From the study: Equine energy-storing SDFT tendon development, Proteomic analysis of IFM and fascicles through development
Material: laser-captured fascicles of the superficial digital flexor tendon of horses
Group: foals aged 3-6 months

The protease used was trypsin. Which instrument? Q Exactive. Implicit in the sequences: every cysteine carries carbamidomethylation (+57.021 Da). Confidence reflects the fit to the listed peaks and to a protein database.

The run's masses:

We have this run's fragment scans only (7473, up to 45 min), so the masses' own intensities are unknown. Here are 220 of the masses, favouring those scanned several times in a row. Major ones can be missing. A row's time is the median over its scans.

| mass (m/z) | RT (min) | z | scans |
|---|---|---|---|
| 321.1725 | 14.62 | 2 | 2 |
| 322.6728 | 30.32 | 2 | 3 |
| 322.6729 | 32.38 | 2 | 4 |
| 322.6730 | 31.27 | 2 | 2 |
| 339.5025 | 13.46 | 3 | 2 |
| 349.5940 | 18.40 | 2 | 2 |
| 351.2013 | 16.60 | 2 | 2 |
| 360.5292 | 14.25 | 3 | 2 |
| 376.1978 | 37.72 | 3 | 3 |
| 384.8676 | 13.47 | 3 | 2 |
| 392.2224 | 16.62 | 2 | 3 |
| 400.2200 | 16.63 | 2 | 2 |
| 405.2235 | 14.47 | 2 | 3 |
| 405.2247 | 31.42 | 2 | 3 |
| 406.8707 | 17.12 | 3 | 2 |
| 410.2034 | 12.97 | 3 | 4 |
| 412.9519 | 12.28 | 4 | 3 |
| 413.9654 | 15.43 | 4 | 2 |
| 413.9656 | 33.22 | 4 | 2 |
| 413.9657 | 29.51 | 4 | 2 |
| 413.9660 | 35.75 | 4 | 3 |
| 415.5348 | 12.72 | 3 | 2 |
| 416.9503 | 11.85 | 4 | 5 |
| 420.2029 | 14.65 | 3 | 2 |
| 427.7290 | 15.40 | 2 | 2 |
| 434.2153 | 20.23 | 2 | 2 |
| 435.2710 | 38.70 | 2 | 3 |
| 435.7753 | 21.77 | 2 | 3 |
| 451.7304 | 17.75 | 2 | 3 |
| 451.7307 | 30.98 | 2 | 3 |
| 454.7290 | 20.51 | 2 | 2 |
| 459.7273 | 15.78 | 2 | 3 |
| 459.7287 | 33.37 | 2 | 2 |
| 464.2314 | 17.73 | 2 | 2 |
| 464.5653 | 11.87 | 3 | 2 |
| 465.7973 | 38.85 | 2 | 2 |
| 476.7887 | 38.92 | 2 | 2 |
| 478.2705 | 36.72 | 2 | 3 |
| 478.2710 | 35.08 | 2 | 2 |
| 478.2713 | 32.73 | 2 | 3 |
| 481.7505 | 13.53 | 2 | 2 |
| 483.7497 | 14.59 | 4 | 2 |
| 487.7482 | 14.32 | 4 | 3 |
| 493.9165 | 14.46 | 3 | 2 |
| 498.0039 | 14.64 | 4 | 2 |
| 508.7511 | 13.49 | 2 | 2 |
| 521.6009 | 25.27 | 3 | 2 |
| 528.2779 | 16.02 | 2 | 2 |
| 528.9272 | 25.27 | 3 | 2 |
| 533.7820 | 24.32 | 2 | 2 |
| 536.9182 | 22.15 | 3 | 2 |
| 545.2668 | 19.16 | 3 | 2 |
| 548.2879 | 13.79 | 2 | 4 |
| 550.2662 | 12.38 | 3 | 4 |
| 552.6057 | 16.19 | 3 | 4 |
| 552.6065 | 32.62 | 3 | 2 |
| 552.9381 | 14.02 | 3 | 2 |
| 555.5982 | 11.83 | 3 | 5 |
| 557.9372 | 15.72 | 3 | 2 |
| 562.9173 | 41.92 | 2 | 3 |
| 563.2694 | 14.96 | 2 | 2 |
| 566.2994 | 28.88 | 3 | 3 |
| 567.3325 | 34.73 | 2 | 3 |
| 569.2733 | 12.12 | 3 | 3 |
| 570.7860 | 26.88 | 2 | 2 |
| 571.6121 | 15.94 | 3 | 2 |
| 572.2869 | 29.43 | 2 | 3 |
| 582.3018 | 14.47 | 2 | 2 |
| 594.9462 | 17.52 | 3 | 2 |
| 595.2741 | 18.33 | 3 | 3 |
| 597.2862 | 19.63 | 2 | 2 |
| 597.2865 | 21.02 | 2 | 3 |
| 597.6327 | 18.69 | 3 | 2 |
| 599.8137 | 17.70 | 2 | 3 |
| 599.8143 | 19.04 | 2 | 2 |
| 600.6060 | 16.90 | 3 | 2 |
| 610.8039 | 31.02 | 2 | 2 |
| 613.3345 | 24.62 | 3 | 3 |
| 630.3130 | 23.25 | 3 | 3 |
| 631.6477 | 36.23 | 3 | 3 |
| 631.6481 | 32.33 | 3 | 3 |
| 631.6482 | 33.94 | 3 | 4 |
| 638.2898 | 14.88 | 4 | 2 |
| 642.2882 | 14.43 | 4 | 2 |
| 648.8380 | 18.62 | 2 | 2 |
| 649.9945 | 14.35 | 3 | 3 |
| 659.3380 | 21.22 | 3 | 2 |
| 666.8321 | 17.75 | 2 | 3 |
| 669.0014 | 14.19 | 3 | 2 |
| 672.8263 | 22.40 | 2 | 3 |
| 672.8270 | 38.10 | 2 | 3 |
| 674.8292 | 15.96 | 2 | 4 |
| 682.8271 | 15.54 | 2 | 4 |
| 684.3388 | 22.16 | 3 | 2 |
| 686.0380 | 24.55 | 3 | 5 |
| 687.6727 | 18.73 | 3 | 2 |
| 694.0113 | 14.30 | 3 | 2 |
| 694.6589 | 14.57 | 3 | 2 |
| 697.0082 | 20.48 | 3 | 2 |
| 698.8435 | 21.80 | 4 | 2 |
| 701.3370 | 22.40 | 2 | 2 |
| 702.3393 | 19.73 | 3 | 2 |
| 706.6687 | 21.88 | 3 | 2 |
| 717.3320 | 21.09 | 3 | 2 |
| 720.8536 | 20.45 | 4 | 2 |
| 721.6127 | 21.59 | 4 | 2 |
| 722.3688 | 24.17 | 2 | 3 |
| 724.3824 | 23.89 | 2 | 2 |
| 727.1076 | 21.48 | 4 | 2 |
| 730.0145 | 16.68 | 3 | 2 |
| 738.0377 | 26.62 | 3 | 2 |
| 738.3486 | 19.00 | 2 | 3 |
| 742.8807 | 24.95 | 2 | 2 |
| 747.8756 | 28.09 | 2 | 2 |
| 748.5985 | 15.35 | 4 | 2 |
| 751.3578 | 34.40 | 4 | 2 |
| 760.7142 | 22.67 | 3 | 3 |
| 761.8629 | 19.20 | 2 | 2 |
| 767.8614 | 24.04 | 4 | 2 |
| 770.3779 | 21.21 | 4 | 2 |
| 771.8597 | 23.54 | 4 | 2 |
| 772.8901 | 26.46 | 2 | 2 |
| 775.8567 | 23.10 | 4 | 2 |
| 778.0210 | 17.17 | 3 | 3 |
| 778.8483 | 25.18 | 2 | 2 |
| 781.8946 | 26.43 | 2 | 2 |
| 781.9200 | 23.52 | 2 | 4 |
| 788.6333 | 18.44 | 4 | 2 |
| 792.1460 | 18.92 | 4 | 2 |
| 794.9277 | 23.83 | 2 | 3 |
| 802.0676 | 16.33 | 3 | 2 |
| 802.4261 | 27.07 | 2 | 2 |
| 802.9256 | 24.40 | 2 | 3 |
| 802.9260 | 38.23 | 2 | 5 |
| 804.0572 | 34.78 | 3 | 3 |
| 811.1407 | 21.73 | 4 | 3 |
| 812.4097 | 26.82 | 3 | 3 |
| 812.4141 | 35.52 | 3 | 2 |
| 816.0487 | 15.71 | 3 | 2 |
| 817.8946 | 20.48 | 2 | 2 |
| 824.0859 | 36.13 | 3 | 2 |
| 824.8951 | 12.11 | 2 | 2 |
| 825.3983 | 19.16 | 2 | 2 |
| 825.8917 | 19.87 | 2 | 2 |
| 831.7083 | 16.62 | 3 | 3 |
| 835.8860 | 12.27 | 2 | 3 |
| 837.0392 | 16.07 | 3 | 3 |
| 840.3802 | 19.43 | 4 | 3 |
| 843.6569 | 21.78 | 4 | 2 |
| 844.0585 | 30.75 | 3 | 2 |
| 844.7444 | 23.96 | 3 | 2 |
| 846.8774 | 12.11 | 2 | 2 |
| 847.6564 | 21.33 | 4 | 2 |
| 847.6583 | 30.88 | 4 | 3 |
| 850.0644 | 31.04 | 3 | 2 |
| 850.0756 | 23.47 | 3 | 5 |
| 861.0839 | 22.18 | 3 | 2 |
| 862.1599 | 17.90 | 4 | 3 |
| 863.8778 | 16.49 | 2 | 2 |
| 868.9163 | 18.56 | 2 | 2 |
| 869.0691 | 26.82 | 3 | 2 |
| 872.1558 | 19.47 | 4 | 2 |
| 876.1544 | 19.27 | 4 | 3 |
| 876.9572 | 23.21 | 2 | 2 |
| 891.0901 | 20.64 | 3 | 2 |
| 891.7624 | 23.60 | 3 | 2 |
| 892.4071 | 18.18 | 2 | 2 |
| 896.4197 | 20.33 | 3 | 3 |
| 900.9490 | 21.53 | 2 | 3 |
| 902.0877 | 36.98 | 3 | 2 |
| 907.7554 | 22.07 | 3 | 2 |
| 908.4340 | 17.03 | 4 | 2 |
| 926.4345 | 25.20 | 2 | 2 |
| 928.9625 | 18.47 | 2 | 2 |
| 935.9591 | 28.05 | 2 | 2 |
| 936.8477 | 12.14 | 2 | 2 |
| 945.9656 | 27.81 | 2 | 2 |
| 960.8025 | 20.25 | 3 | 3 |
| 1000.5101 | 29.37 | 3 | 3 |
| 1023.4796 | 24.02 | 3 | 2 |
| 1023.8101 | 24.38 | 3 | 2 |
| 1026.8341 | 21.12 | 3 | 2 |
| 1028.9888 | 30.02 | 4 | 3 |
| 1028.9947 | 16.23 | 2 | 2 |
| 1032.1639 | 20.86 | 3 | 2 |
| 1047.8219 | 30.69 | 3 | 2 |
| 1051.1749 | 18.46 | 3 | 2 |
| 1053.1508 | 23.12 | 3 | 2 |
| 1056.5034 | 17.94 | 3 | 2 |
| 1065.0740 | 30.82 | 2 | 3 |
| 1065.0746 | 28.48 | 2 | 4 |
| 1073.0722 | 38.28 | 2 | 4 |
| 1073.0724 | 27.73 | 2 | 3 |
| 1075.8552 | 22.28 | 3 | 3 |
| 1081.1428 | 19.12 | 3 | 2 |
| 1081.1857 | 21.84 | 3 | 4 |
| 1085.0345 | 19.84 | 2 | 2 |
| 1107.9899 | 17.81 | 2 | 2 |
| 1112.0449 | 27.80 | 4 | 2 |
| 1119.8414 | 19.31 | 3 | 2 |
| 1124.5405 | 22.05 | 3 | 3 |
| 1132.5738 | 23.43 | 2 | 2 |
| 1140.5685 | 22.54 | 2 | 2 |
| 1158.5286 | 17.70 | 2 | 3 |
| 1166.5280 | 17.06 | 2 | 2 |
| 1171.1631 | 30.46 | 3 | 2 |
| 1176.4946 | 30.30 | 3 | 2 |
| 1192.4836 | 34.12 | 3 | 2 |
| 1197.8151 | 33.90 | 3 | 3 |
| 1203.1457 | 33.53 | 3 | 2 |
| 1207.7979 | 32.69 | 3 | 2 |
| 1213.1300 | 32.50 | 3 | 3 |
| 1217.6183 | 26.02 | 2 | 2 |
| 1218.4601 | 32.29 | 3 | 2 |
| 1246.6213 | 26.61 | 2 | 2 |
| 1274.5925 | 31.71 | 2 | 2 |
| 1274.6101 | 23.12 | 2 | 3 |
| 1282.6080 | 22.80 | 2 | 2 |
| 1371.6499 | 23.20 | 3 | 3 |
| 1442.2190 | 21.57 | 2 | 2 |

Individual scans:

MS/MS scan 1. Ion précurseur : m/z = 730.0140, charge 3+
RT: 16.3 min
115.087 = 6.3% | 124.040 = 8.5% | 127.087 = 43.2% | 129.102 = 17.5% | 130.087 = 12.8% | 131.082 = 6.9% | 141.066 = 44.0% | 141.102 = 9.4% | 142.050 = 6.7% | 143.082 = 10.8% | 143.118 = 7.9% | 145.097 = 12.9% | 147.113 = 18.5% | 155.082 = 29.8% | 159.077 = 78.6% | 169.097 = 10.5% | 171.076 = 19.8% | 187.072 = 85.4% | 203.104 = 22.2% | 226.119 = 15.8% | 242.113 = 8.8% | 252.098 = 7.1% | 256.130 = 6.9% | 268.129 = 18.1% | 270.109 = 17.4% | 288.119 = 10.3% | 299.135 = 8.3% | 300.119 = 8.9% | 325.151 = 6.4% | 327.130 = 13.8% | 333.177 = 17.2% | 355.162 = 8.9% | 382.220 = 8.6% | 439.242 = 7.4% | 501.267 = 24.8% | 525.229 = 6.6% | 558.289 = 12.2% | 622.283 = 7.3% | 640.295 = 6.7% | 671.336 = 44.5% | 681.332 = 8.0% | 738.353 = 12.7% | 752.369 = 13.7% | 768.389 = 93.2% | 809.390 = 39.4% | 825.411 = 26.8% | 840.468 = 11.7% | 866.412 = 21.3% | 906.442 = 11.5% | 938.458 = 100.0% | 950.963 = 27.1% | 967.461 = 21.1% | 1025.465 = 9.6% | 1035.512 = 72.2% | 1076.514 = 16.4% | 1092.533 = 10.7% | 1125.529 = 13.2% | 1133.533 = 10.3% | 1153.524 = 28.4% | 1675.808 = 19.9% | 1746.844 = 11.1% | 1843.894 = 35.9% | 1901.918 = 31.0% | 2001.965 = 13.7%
Top hit: GETGPAGRP(+15.99)GEAGPP(+15.99)GPP(+15.99)GPAGEK [65%] / something unlisted [35%]
Annotated peaks: y10 (938.46) | y8 (768.39) | b2 (187.07) | a2 (159.08) | y11 (1035.51) | y7 (671.34) | internal GP-CO (127.09) | y20 (1843.89) | internal GP (155.08) | b13 (1153.52) | y21^2+ (950.96) | y9 (825.41) | y5 (501.27) | y18 (1675.81) | internal P(+15.99)G (171.08) | y1 (147.11) | internal GPP(+15.99) (268.13) | y1-H2O (129.10) | b3-H2O (270.11) | y3 (333.18) | internal GPA (226.12) | b4-H2O (327.13) | y22 (2001.97) | a13 (1125.53) | y1-NH3 (130.09) | y6 (558.29) | y19 (1746.84) | internal P(+15.99)G-CO (143.08) | y12 (1092.53) | internal PA (169.10) | b3 (288.12) | b11 (1025.47) | internal PA-CO (141.10) | internal EAGP (355.16) | internal P(+15.99)GE (300.12) | internal PAGR (382.22) | internal TGP (256.13) | internal P(+15.99)GEAGP (525.23) | internal GPP(+15.99)G (325.15)

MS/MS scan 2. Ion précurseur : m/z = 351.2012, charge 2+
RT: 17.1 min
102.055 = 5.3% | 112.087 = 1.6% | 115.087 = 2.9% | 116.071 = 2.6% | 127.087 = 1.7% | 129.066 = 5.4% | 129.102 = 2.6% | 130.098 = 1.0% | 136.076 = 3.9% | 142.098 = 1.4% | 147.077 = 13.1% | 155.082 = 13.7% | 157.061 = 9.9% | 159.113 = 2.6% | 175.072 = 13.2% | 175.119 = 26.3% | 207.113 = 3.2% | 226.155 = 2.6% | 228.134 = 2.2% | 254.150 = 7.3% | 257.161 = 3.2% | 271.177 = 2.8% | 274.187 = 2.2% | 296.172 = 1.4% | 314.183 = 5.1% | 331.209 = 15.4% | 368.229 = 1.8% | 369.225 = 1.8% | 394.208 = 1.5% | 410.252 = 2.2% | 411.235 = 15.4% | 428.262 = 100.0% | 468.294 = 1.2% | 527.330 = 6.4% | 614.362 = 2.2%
Top hit: SSVPGVR [99%]
Annotated peaks: y4 (428.26) | y1 (175.12) | y4-NH3 (411.24) | y3 (331.21) | internal PG (155.08) | b2 (175.07) | a2 (147.08) | b2-H2O (157.06) | internal VPG (254.15) | y5 (527.33) | y3-NH3 (314.18) | y2-NH3 (257.16) | y2 (274.19) | y4-H2O (410.25) | y6 (614.36) | internal PG-CO (127.09) | R-NH3 immonium (112.09)

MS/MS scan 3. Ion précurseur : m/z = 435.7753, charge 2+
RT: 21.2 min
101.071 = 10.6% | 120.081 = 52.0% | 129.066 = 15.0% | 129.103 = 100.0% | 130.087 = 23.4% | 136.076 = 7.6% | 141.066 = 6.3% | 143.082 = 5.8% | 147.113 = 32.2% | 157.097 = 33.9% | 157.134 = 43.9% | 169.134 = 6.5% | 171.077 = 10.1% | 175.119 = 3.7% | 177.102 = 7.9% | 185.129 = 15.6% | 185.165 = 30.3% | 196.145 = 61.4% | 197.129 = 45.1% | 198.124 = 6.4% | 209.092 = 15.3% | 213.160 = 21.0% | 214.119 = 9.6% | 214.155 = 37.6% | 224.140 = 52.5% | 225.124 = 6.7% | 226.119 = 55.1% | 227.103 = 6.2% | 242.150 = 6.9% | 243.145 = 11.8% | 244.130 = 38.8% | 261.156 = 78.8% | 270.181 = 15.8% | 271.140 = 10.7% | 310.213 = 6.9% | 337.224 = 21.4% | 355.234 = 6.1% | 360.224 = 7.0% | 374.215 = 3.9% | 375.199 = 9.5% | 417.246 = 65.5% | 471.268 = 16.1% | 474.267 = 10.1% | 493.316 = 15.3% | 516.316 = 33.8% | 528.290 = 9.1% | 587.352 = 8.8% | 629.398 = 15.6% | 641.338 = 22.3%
Top hit: QLIVGVNK [99%]
Annotated peaks: y1-H2O (129.10) | y2 (261.16) | y4 (417.25) | b2-H2O (224.14) | y2-NH3 (244.13) | a2 (214.16) | y5 (516.32) | y1 (147.11) | y1-NH3 (130.09) | b3-H2O (337.22) | internal IVG (270.18) | y6 (629.40) | b5-H2O (493.32) | y2-H2O (243.15) | internal GVN (271.14) | a1 (101.07) | y3 (360.22) | b2 (242.15) | b2-NH3 (225.12) | b3 (355.23)

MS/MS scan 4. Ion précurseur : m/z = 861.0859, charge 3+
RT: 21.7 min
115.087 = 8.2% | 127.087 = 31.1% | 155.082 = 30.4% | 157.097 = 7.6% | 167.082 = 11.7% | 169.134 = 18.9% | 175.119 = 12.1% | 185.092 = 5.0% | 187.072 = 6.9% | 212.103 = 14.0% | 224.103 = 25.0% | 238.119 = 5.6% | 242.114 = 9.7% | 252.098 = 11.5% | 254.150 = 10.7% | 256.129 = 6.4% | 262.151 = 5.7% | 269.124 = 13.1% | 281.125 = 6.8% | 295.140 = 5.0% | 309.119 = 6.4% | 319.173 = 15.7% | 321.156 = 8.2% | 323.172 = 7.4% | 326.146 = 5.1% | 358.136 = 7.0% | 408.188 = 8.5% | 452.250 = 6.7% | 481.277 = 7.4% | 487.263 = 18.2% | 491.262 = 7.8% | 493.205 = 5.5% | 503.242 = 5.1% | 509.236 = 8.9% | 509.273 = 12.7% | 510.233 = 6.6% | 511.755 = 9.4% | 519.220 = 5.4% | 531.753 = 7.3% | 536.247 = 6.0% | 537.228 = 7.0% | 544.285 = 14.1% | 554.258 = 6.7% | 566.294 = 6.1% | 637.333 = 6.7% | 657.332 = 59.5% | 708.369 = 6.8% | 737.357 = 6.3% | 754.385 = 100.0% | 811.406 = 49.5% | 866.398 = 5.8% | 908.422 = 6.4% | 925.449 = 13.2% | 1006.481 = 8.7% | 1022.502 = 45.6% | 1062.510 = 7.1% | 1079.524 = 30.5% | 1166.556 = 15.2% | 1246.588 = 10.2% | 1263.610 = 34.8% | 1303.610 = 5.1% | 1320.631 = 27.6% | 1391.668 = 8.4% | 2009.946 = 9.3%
Top hit: GENGPVGPTGPVGAAGPSGPNGPP(+15.99)GPAGSR [90%]
Annotated peaks: y8 (754.39) | y7 (657.33) | y9 (811.41) | y11 (1022.50) | y14 (1263.61) | internal GP-CO (127.09) | y12 (1079.52) | internal GP (155.08) | y15 (1320.63) | internal GPS-H2O (224.10) | y5 (487.26) | y3 (319.17) | y13 (1166.56) | y6 (544.29) | internal PN (212.10) | y10 (925.45) | internal NGP (269.12) | internal PVGPTG (509.27) | y1 (175.12) | internal PS-H2O (167.08) | internal GPV (254.15) | y14-NH3 (1246.59) | internal GPS (242.11) | y11^2+ (511.76) | y16 (1391.67) | internal VG (157.10) | y12-NH3^2+ (531.75) | b6-NH3 (537.23) | b4 (358.14) | b2 (187.07) | internal PVGPT (452.25) | b6 (554.26) | internal PSGPNG (510.23) | internal GPT (256.13) | y10-NH3 (908.42) | y8-NH3 (737.36) | b6-H2O (536.25) | b10 (866.40) | y2 (262.15) | internal GPT-H2O (238.12) | y11-NH3^2+ (503.24) | y15-NH3 (1303.61) | internal GPNG (326.15) | internal PS (185.09)

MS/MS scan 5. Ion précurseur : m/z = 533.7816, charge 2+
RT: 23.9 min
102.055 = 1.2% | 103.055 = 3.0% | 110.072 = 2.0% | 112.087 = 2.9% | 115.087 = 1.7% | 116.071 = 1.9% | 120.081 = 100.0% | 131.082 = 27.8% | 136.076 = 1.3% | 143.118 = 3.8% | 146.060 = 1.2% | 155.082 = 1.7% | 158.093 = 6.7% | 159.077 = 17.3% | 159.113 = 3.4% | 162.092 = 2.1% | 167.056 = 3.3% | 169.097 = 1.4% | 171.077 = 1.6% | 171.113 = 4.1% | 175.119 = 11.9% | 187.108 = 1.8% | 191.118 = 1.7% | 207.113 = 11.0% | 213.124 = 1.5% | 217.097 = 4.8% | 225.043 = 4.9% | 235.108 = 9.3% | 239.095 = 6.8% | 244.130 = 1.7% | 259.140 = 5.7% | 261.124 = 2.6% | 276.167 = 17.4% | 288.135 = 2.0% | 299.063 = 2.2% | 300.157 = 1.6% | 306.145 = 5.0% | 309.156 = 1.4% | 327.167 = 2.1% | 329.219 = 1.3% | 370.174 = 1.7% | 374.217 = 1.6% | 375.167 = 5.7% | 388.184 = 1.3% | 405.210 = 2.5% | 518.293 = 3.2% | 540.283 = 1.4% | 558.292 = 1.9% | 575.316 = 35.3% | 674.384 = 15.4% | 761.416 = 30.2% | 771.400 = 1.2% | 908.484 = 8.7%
Top hit: SAFSVGLETR [99%]
Annotated peaks: F immonium (120.08) | y5 (575.32) | y7 (761.42) | a2 (131.08) | y2 (276.17) | b2 (159.08) | y6 (674.38) | y1 (175.12) | internal FS-CO (207.11) | internal FS (235.11) | y8 (908.48) | y1-NH3 (158.09) | y2-NH3 (259.14) | b4-H2O (375.17) | b3 (306.15) | internal FS-H2O (217.10) | internal GL (171.11) | internal GL-CO (143.12) | internal SV-CO (159.11) | y4 (518.29) | R-NH3 immonium (112.09) | y3 (405.21) | b3-H2O (288.14) | y5-NH3 (558.29) | internal SV (187.11) | internal SVG (244.13) | internal GLE (300.16) | internal SV-H2O (169.10) | y3-NH3 (388.18) | E immonium (102.06)

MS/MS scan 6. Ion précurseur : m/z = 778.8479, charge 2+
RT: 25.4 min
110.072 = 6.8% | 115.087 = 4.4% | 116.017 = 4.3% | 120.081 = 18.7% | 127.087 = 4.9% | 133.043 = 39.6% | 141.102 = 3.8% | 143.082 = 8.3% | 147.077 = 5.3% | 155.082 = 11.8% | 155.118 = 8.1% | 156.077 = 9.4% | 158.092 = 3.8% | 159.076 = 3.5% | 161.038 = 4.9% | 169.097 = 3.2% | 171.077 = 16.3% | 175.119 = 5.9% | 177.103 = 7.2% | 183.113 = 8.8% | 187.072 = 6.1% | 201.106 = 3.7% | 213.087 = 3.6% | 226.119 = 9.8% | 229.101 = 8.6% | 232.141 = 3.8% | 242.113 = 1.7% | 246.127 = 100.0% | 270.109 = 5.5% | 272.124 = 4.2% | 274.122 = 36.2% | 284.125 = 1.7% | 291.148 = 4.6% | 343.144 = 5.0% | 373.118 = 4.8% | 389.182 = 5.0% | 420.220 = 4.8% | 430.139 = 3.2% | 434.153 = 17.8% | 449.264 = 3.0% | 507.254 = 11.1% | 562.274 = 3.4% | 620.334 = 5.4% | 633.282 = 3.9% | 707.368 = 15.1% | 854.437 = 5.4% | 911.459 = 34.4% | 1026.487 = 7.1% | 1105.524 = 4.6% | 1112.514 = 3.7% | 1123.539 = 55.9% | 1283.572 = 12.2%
Top hit: CLCPDGFSLSSTGR [99%]
Annotated peaks: a2 (246.13) | y11 (1123.54) | a1 (133.04) | b2 (274.12) | y9 (911.46) | F immonium (120.08) | b3 (434.15) | y7 (707.37) | y12 (1283.57) | y5 (507.25) | y10 (1026.49) | y1 (175.12) | internal PDG (270.11) | y8 (854.44) | y6 (620.33) | y4 (420.22) | internal CPD (373.12) | y11-H2O (1105.52) | y12-H2O^2+ (633.28) | y2 (232.14) | y1-NH3 (158.09) | internal PD (213.09) | internal TG (159.08) | y11^2+ (562.27) | internal CPDG (430.14)

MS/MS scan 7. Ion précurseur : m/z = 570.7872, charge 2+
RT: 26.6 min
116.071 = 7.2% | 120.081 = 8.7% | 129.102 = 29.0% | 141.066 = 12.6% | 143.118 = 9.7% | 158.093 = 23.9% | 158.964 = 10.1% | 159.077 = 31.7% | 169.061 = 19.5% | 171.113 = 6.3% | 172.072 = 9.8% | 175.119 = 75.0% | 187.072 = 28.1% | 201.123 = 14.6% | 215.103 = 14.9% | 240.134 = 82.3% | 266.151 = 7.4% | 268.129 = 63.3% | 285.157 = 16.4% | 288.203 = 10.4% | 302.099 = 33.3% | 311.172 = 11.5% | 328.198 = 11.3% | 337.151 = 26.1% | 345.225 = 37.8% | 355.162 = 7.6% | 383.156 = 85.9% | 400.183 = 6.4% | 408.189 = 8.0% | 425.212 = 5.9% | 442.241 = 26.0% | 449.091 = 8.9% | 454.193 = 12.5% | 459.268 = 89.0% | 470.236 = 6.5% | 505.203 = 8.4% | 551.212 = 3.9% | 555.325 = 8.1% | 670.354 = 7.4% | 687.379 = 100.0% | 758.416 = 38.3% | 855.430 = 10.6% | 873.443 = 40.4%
Top hit: (-17.03)-QGVDADINGLR [99%]
Annotated peaks: y6 (687.38) | y4 (459.27) | b4 (383.16) | a3 (240.13) | y1 (175.12) | b3 (268.13) | y8 (873.44) | y7 (758.42) | y3 (345.23) | internal DAD (302.10) | internal DA-CO (159.08) | internal DA (187.07) | y4-NH3 (442.24) | y1-NH3 (158.09) | b2 (169.06) | internal ING (285.16) | internal VD (215.10) | a2 (141.07) | b5 (454.19) | y3-NH3 (328.20) | y8-H2O (855.43) | y2 (288.20) | internal NG (172.07) | internal GL-CO (143.12) | y5-NH3 (555.33) | a4 (355.16) | y6-NH3 (670.35) | internal DING (400.18) | internal GL (171.11) | b6-H2O (551.21)

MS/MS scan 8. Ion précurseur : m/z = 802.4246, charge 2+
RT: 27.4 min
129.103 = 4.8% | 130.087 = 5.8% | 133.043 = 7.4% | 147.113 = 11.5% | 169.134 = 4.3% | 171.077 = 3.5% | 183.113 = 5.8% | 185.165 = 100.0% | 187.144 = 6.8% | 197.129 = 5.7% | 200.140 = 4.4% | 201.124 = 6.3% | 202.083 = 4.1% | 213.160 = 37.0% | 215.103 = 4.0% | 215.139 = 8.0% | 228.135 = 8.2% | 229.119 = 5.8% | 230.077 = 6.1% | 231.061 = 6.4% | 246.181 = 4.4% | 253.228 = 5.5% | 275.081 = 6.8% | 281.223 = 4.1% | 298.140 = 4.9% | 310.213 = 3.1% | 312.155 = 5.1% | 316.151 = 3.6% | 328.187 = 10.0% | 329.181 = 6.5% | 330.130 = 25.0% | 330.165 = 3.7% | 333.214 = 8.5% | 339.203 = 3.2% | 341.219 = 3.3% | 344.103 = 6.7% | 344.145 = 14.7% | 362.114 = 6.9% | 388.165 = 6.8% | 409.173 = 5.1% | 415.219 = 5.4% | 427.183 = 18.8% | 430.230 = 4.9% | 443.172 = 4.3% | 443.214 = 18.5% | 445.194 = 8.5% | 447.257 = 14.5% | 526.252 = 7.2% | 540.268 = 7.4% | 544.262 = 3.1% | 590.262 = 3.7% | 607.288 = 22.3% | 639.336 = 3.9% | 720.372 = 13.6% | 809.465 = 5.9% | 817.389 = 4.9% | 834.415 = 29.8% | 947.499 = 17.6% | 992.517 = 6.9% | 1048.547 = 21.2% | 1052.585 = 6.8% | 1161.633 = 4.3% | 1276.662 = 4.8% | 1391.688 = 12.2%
Top hit: IVDDLTINLCNSVK [99%]
Annotated peaks: a2 (185.17) | b2 (213.16) | y7 (834.42) | internal VDD (330.13) | y5 (607.29) | y9 (1048.55) | b4 (443.21) | y8 (947.50) | internal DDL (344.15) | y4 (447.26) | y6 (720.37) | y12 (1391.69) | y1 (147.11) | b3 (328.19) | y3 (333.21) | internal DDLT (445.19) | internal IN (228.14) | internal LT (215.14) | C(cam) immonium (133.04) | internal CNS (362.11) | internal NLC (388.17) | internal LT-CO (187.14) | internal CN (275.08) | internal CNS-H2O (344.10) | internal TIN (329.18) | internal DD (231.06) | internal DL-CO (201.12) | y1-NH3 (130.09) | internal DL (229.12) | internal LT-H2O (197.13) | a4 (415.22) | internal DLT-H2O (312.16) | y7-NH3 (817.39) | y4-NH3 (430.23) | y11 (1276.66) | y1-H2O (129.10) | y2 (246.18) | internal IN-CO (200.14) | y10 (1161.63) | internal NS (202.08) | internal VD (215.10) | b6-H2O (639.34) | internal DLT (330.17) | y5-NH3 (590.26) | internal INL (341.22)

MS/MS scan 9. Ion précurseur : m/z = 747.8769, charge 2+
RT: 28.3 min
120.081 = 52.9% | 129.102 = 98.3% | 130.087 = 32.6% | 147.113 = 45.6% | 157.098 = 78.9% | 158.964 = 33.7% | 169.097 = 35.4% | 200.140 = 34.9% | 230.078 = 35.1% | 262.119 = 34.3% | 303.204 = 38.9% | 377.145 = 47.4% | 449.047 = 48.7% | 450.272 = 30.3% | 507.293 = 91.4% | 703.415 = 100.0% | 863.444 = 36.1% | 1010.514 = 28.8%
Top hit: VGVNDFCPVGFGVK [99%]
Annotated peaks: y7 (703.42) | a2 (129.10) | y5 (507.29) | b2 (157.10) | F immonium (120.08) | internal NDF (377.15) | y1 (147.11) | y3 (303.20) | y8 (863.44) | internal ND (230.08) | internal GFG (262.12) | y1-NH3 (130.09) | y4 (450.27) | y9 (1010.51)

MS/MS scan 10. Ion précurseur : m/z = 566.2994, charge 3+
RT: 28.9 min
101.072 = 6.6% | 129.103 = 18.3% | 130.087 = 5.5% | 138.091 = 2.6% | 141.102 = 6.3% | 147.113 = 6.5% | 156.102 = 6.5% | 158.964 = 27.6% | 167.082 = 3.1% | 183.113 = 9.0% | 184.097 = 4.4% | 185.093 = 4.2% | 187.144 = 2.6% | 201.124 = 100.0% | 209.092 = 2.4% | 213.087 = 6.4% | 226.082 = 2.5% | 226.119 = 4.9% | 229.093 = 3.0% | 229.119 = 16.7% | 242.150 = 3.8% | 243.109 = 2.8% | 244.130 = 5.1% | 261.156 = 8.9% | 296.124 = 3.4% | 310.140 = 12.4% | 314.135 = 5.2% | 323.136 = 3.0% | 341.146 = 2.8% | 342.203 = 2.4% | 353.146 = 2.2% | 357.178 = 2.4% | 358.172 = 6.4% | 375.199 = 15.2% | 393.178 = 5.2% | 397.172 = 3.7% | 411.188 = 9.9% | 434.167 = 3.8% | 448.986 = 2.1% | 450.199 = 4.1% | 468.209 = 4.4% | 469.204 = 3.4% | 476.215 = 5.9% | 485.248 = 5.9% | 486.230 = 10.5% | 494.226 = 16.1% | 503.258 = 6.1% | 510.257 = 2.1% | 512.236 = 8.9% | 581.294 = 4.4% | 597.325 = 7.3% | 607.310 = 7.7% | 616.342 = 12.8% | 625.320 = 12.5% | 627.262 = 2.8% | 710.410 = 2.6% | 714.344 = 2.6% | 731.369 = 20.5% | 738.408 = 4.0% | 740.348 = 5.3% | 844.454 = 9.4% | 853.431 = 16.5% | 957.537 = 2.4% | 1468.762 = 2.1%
Top hit: DLPPDTTLLDLQNNK [99%]
Annotated peaks: a2 (201.12) | y6 (731.37) | y1-H2O (129.10) | b2 (229.12) | b8 (853.43) | y3 (375.20) | y5 (616.34) | internal PPDTTL (625.32) | internal PPD (310.14) | y4-NH3 (486.23) | internal PPDT (411.19) | y7 (844.45) | internal PPDTT (512.24) | y2 (261.16) | Q immonium (101.07) | y1 (147.11) | internal PD (213.09) | y3-NH3 (358.17) | y4 (503.26) | y4-H2O (485.25) | y1-NH3 (130.09) | b7 (740.35) | internal PDT (314.14) | y2-NH3 (244.13) | internal PD-CO (185.09) | internal LQ (242.15) | internal PDT-H2O (296.12) | internal NN (229.09) | internal QN (243.11) | y6-NH3 (714.34) | internal LLD (342.20) | y8 (957.54) | internal DLQ (357.18) | y13 (1468.76)

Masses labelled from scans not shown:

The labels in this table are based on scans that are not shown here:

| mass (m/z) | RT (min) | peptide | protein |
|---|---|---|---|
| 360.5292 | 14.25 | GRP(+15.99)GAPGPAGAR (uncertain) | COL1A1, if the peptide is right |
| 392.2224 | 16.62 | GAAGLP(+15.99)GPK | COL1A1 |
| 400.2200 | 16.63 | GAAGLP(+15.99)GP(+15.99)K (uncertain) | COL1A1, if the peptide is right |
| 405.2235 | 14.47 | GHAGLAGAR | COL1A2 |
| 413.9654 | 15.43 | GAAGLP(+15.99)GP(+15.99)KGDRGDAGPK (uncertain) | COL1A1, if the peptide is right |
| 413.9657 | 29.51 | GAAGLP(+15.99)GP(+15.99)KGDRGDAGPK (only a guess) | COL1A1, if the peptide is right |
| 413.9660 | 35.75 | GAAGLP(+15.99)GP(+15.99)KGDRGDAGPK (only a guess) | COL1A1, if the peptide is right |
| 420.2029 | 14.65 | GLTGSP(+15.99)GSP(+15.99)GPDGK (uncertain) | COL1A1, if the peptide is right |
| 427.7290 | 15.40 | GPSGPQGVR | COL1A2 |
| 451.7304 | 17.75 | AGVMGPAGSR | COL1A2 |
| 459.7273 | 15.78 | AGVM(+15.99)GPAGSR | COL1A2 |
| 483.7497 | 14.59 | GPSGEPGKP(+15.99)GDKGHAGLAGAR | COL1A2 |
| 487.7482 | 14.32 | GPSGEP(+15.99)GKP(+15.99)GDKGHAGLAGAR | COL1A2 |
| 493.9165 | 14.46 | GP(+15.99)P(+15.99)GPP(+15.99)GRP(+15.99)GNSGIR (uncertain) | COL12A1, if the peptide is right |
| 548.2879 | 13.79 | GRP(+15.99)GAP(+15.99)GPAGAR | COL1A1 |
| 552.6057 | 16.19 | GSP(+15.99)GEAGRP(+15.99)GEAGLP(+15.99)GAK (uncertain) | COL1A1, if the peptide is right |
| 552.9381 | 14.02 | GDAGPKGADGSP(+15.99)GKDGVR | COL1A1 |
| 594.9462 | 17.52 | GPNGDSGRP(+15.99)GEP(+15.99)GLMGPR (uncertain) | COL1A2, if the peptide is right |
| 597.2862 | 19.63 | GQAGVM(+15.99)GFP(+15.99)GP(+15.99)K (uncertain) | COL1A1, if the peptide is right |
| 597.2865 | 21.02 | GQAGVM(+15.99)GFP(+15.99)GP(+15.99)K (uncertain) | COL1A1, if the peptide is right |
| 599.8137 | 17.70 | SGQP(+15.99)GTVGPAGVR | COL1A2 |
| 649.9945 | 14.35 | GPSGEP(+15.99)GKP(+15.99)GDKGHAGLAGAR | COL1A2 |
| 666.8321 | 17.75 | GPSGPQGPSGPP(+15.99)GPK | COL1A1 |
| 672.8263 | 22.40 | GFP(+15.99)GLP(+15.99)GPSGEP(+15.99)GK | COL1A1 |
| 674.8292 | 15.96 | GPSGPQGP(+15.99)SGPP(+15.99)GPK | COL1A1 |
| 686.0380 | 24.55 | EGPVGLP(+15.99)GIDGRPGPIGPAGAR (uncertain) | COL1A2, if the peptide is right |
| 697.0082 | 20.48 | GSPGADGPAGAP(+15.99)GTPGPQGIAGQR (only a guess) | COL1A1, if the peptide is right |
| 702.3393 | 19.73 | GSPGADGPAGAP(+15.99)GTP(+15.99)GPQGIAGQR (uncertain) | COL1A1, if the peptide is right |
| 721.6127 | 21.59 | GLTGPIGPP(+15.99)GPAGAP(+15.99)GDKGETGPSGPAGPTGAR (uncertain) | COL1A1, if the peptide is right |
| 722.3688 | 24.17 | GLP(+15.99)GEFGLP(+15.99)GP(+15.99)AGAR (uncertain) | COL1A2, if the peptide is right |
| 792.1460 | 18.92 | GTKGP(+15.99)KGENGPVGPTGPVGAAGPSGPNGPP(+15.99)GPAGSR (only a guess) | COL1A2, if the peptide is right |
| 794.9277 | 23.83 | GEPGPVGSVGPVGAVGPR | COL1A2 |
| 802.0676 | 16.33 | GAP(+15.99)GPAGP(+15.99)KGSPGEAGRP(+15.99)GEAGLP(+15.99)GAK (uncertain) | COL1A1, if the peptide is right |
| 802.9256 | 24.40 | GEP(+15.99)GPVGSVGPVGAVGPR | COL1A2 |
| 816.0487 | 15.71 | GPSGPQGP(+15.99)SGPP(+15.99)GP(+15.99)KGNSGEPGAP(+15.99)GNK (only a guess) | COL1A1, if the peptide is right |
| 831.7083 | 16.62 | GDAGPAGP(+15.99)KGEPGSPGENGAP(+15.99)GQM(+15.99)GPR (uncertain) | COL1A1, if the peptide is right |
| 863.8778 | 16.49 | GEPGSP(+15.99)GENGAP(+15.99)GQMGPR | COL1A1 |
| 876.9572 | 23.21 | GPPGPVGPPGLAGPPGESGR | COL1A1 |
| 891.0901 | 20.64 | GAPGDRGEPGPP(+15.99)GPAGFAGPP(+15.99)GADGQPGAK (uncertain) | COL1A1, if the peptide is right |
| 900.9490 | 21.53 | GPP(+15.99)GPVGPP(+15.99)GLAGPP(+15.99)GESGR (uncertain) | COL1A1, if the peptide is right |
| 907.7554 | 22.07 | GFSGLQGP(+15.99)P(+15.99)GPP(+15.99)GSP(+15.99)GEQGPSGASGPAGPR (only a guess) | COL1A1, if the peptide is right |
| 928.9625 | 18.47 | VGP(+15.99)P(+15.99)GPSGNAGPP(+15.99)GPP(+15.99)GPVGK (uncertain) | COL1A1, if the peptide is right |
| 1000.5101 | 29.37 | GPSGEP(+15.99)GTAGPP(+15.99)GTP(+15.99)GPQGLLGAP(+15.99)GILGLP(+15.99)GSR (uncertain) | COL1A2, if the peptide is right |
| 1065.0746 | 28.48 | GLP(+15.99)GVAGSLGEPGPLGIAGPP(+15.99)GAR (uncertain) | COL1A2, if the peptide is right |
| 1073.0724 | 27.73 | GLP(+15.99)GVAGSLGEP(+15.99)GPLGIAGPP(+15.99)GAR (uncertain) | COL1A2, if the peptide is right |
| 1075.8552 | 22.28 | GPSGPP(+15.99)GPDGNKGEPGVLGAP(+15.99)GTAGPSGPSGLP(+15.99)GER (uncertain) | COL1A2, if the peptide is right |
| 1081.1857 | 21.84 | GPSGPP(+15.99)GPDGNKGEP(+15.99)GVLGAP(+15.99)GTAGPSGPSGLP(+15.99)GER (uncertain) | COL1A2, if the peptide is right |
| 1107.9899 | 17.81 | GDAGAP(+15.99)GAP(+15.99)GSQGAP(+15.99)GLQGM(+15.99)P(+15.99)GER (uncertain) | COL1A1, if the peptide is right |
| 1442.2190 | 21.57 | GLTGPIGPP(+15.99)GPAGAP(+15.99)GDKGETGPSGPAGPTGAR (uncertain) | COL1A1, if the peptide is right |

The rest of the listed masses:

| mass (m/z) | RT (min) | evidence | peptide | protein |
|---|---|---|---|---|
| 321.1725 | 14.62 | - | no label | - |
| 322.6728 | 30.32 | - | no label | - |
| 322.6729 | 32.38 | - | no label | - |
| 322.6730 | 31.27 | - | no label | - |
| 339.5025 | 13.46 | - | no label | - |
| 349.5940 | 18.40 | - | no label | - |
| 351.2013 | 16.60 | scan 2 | SSVPGVR | VIM |
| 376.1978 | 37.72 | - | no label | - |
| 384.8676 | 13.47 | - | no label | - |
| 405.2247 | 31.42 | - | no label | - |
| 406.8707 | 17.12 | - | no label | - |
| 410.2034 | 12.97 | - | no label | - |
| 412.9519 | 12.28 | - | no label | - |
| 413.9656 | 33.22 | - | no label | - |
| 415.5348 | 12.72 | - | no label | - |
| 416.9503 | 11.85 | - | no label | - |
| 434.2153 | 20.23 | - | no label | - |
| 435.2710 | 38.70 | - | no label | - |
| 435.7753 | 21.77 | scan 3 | QLIVGVNK | EEF1A1 (or a close relative) |
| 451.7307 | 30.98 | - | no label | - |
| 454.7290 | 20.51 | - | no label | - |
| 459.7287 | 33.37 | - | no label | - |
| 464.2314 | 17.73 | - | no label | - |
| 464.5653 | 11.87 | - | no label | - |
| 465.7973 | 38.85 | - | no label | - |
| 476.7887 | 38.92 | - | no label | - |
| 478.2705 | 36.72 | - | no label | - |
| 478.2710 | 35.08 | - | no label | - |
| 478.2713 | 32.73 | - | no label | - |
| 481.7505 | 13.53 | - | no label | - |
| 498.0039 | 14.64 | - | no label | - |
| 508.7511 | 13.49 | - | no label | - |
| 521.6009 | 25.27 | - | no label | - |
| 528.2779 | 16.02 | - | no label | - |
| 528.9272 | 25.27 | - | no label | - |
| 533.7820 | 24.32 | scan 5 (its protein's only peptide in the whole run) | SAFSVGLETR | ADID (rests on one peptide) |
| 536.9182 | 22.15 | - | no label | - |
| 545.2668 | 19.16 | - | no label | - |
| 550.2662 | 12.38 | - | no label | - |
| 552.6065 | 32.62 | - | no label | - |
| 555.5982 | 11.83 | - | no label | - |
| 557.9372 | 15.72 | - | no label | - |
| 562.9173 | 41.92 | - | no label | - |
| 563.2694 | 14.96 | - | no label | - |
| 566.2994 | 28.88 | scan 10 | DLPPDTTLLDLQNNK | DCN |
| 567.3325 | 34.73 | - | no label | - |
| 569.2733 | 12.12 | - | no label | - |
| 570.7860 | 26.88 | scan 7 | (-17.03)-QGVDADINGLR | KRT9 of Homo sapiens (or a close relative), a contaminant |
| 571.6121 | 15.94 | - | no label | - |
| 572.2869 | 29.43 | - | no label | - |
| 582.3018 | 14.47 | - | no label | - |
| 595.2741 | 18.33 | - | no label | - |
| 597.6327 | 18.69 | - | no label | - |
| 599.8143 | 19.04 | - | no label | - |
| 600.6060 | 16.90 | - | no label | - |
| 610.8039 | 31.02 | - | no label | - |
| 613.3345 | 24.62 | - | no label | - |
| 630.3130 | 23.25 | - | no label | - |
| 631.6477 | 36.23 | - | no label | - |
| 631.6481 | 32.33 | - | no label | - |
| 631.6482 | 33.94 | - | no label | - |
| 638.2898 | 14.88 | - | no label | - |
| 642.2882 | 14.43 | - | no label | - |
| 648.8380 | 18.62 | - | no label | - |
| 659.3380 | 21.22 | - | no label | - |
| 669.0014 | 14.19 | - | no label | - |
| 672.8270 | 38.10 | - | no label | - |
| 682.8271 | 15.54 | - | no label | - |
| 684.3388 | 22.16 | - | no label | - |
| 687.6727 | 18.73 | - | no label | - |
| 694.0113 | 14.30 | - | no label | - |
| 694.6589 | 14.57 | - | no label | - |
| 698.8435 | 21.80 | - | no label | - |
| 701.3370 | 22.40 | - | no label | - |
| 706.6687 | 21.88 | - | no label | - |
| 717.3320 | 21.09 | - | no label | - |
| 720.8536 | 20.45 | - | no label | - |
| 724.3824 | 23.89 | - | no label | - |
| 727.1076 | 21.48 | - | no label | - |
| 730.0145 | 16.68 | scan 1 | GETGPAGRP(+15.99)GEAGPP(+15.99)GPP(+15.99)GPAGEK (uncertain) | COL1A1, if the peptide is right |
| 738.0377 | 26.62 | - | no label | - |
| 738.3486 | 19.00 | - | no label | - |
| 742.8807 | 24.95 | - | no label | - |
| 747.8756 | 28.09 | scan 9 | VGVNDFCPVGFGVK | BGN |
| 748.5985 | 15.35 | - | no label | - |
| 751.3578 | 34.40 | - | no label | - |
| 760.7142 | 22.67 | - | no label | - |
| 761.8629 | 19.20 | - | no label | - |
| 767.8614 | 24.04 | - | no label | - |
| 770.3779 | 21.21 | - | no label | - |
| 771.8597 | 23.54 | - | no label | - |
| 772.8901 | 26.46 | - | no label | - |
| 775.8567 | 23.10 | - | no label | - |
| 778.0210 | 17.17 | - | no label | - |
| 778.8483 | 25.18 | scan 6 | CLCPDGFSLSSTGR | FBN1 |
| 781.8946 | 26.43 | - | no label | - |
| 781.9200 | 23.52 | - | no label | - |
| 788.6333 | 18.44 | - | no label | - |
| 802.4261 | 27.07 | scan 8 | IVDDLTINLCNSVK | COL12A1 |
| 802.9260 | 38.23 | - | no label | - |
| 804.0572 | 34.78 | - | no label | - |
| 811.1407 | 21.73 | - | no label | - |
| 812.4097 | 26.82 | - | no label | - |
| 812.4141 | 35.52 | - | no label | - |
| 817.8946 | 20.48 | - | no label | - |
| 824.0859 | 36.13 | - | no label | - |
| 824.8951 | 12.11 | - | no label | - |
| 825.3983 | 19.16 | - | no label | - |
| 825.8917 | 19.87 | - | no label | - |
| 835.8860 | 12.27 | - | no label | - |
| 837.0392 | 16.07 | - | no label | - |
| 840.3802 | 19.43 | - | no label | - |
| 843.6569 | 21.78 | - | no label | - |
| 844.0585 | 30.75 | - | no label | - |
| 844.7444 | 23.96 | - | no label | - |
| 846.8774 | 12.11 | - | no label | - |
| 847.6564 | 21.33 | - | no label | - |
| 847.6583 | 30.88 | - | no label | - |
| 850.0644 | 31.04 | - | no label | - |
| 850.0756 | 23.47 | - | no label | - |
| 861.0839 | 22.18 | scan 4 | GENGPVGPTGPVGAAGPSGPNGPP(+15.99)GPAGSR | COL1A2 |
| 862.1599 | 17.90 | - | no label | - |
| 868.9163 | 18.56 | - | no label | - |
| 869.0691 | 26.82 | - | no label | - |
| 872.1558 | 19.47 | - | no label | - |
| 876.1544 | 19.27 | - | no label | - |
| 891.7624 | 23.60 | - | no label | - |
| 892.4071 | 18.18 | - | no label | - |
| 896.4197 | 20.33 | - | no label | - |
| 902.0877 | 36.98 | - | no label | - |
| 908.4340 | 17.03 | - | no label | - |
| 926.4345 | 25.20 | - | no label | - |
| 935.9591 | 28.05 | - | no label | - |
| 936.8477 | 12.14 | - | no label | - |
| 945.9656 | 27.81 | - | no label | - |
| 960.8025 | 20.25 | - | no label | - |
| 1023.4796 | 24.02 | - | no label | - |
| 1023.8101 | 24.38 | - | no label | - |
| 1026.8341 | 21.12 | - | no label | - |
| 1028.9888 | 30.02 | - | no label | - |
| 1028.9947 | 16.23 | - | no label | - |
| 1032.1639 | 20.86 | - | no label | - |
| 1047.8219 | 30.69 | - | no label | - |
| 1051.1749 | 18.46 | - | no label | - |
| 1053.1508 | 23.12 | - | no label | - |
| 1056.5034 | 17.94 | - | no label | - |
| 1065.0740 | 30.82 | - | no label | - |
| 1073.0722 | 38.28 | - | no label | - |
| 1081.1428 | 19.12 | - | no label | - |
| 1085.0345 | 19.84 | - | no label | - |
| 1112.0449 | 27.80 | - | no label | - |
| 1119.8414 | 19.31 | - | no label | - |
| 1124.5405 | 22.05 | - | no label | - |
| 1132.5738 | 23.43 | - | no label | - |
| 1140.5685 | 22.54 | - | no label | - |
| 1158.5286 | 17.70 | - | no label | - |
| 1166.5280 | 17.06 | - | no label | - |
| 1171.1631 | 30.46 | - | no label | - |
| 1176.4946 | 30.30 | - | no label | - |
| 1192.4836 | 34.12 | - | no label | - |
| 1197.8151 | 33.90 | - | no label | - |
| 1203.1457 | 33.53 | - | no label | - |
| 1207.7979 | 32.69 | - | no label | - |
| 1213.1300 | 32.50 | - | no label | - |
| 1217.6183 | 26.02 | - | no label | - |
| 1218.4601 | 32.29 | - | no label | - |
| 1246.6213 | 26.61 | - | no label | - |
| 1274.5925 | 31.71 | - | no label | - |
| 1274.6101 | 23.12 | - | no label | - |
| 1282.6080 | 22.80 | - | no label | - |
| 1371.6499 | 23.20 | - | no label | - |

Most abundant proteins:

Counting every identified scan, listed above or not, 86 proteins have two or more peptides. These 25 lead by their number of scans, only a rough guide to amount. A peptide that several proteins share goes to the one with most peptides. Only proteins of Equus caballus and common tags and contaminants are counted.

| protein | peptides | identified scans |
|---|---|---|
| Collagen type I alpha 1 chain (COL1A1, A0A9L0RB71) | 93 | 667 |
| Collagen type I alpha 2 chain (COL1A2, F6RTI8) | 75 | 455 |
| Collagen alpha-1(XII) chain (COL12A1, A0A3Q2HPX3) | 97 | 129 |
| Collagen alpha-3(VI) chain (COL6A3, A0A5F5PTP6) | 65 | 84 |
| Vimentin (VIM, F7B5C4) | 33 | 37 |
| Albumin (ALB, P35747) | 29 | 35 |
| Trypsin (P00761, Sus scrofa), a common contaminant | 4 | 28 |
| Keratin, type I cytoskeletal 10 (KRT10, P13645, Homo sapiens), a common contaminant | 19 | 26 |
| Collagen alpha-1(XIV) chain (COL14A1, A0A9L0RD15) | 21 | 25 |
| Collagen alpha-1(VI) chain (COL6A1, A0A3Q2KM06) | 18 | 25 |
| Keratin, type II cytoskeletal 2 epidermal (KRT2, P35908, Homo sapiens), a common contaminant | 22 | 24 |
| Actin, cytoplasmic 1 (ACTB, P60708) | 15 | 24 |
| Decorin (DCN, O46542) | 14 | 22 |
| Collagen alpha-2(VI) chain (COL6A2, A0A9L0T114) | 20 | 20 |
| Keratin, type II cytoskeletal 1 (KRT1, P04264, Homo sapiens), a common contaminant | 14 | 15 |
| Biglycan (BGN, O46403) | 13 | 15 |
| Prelamin-A/C (LMNA, A0A9L0R6R8) | 13 | 13 |
| Serotransferrin (TF, P27425) | 12 | 13 |
| Annexin (ANXA2, A0A9L0RJG1) | 11 | 13 |
| Fibromodulin (FMOD, A2Q126) | 7 | 11 |
| AHNAK nucleoprotein (AHNAK, A0A3Q2HJF2) | 10 | 10 |
| Collagen type V alpha 2 chain (COL5A2, A0A9L0RVK7) | 10 | 10 |
| Fibrillin-1 (FBN1, A0A9L0STN9) | 10 | 10 |
| Immunoglobulin heavy constant mu (IGHM, H9GZQ9) | 8 | 10 |
| Cartilage intermediate layer protein 2 (CILP2, F7CCP9) | 9 | 9 |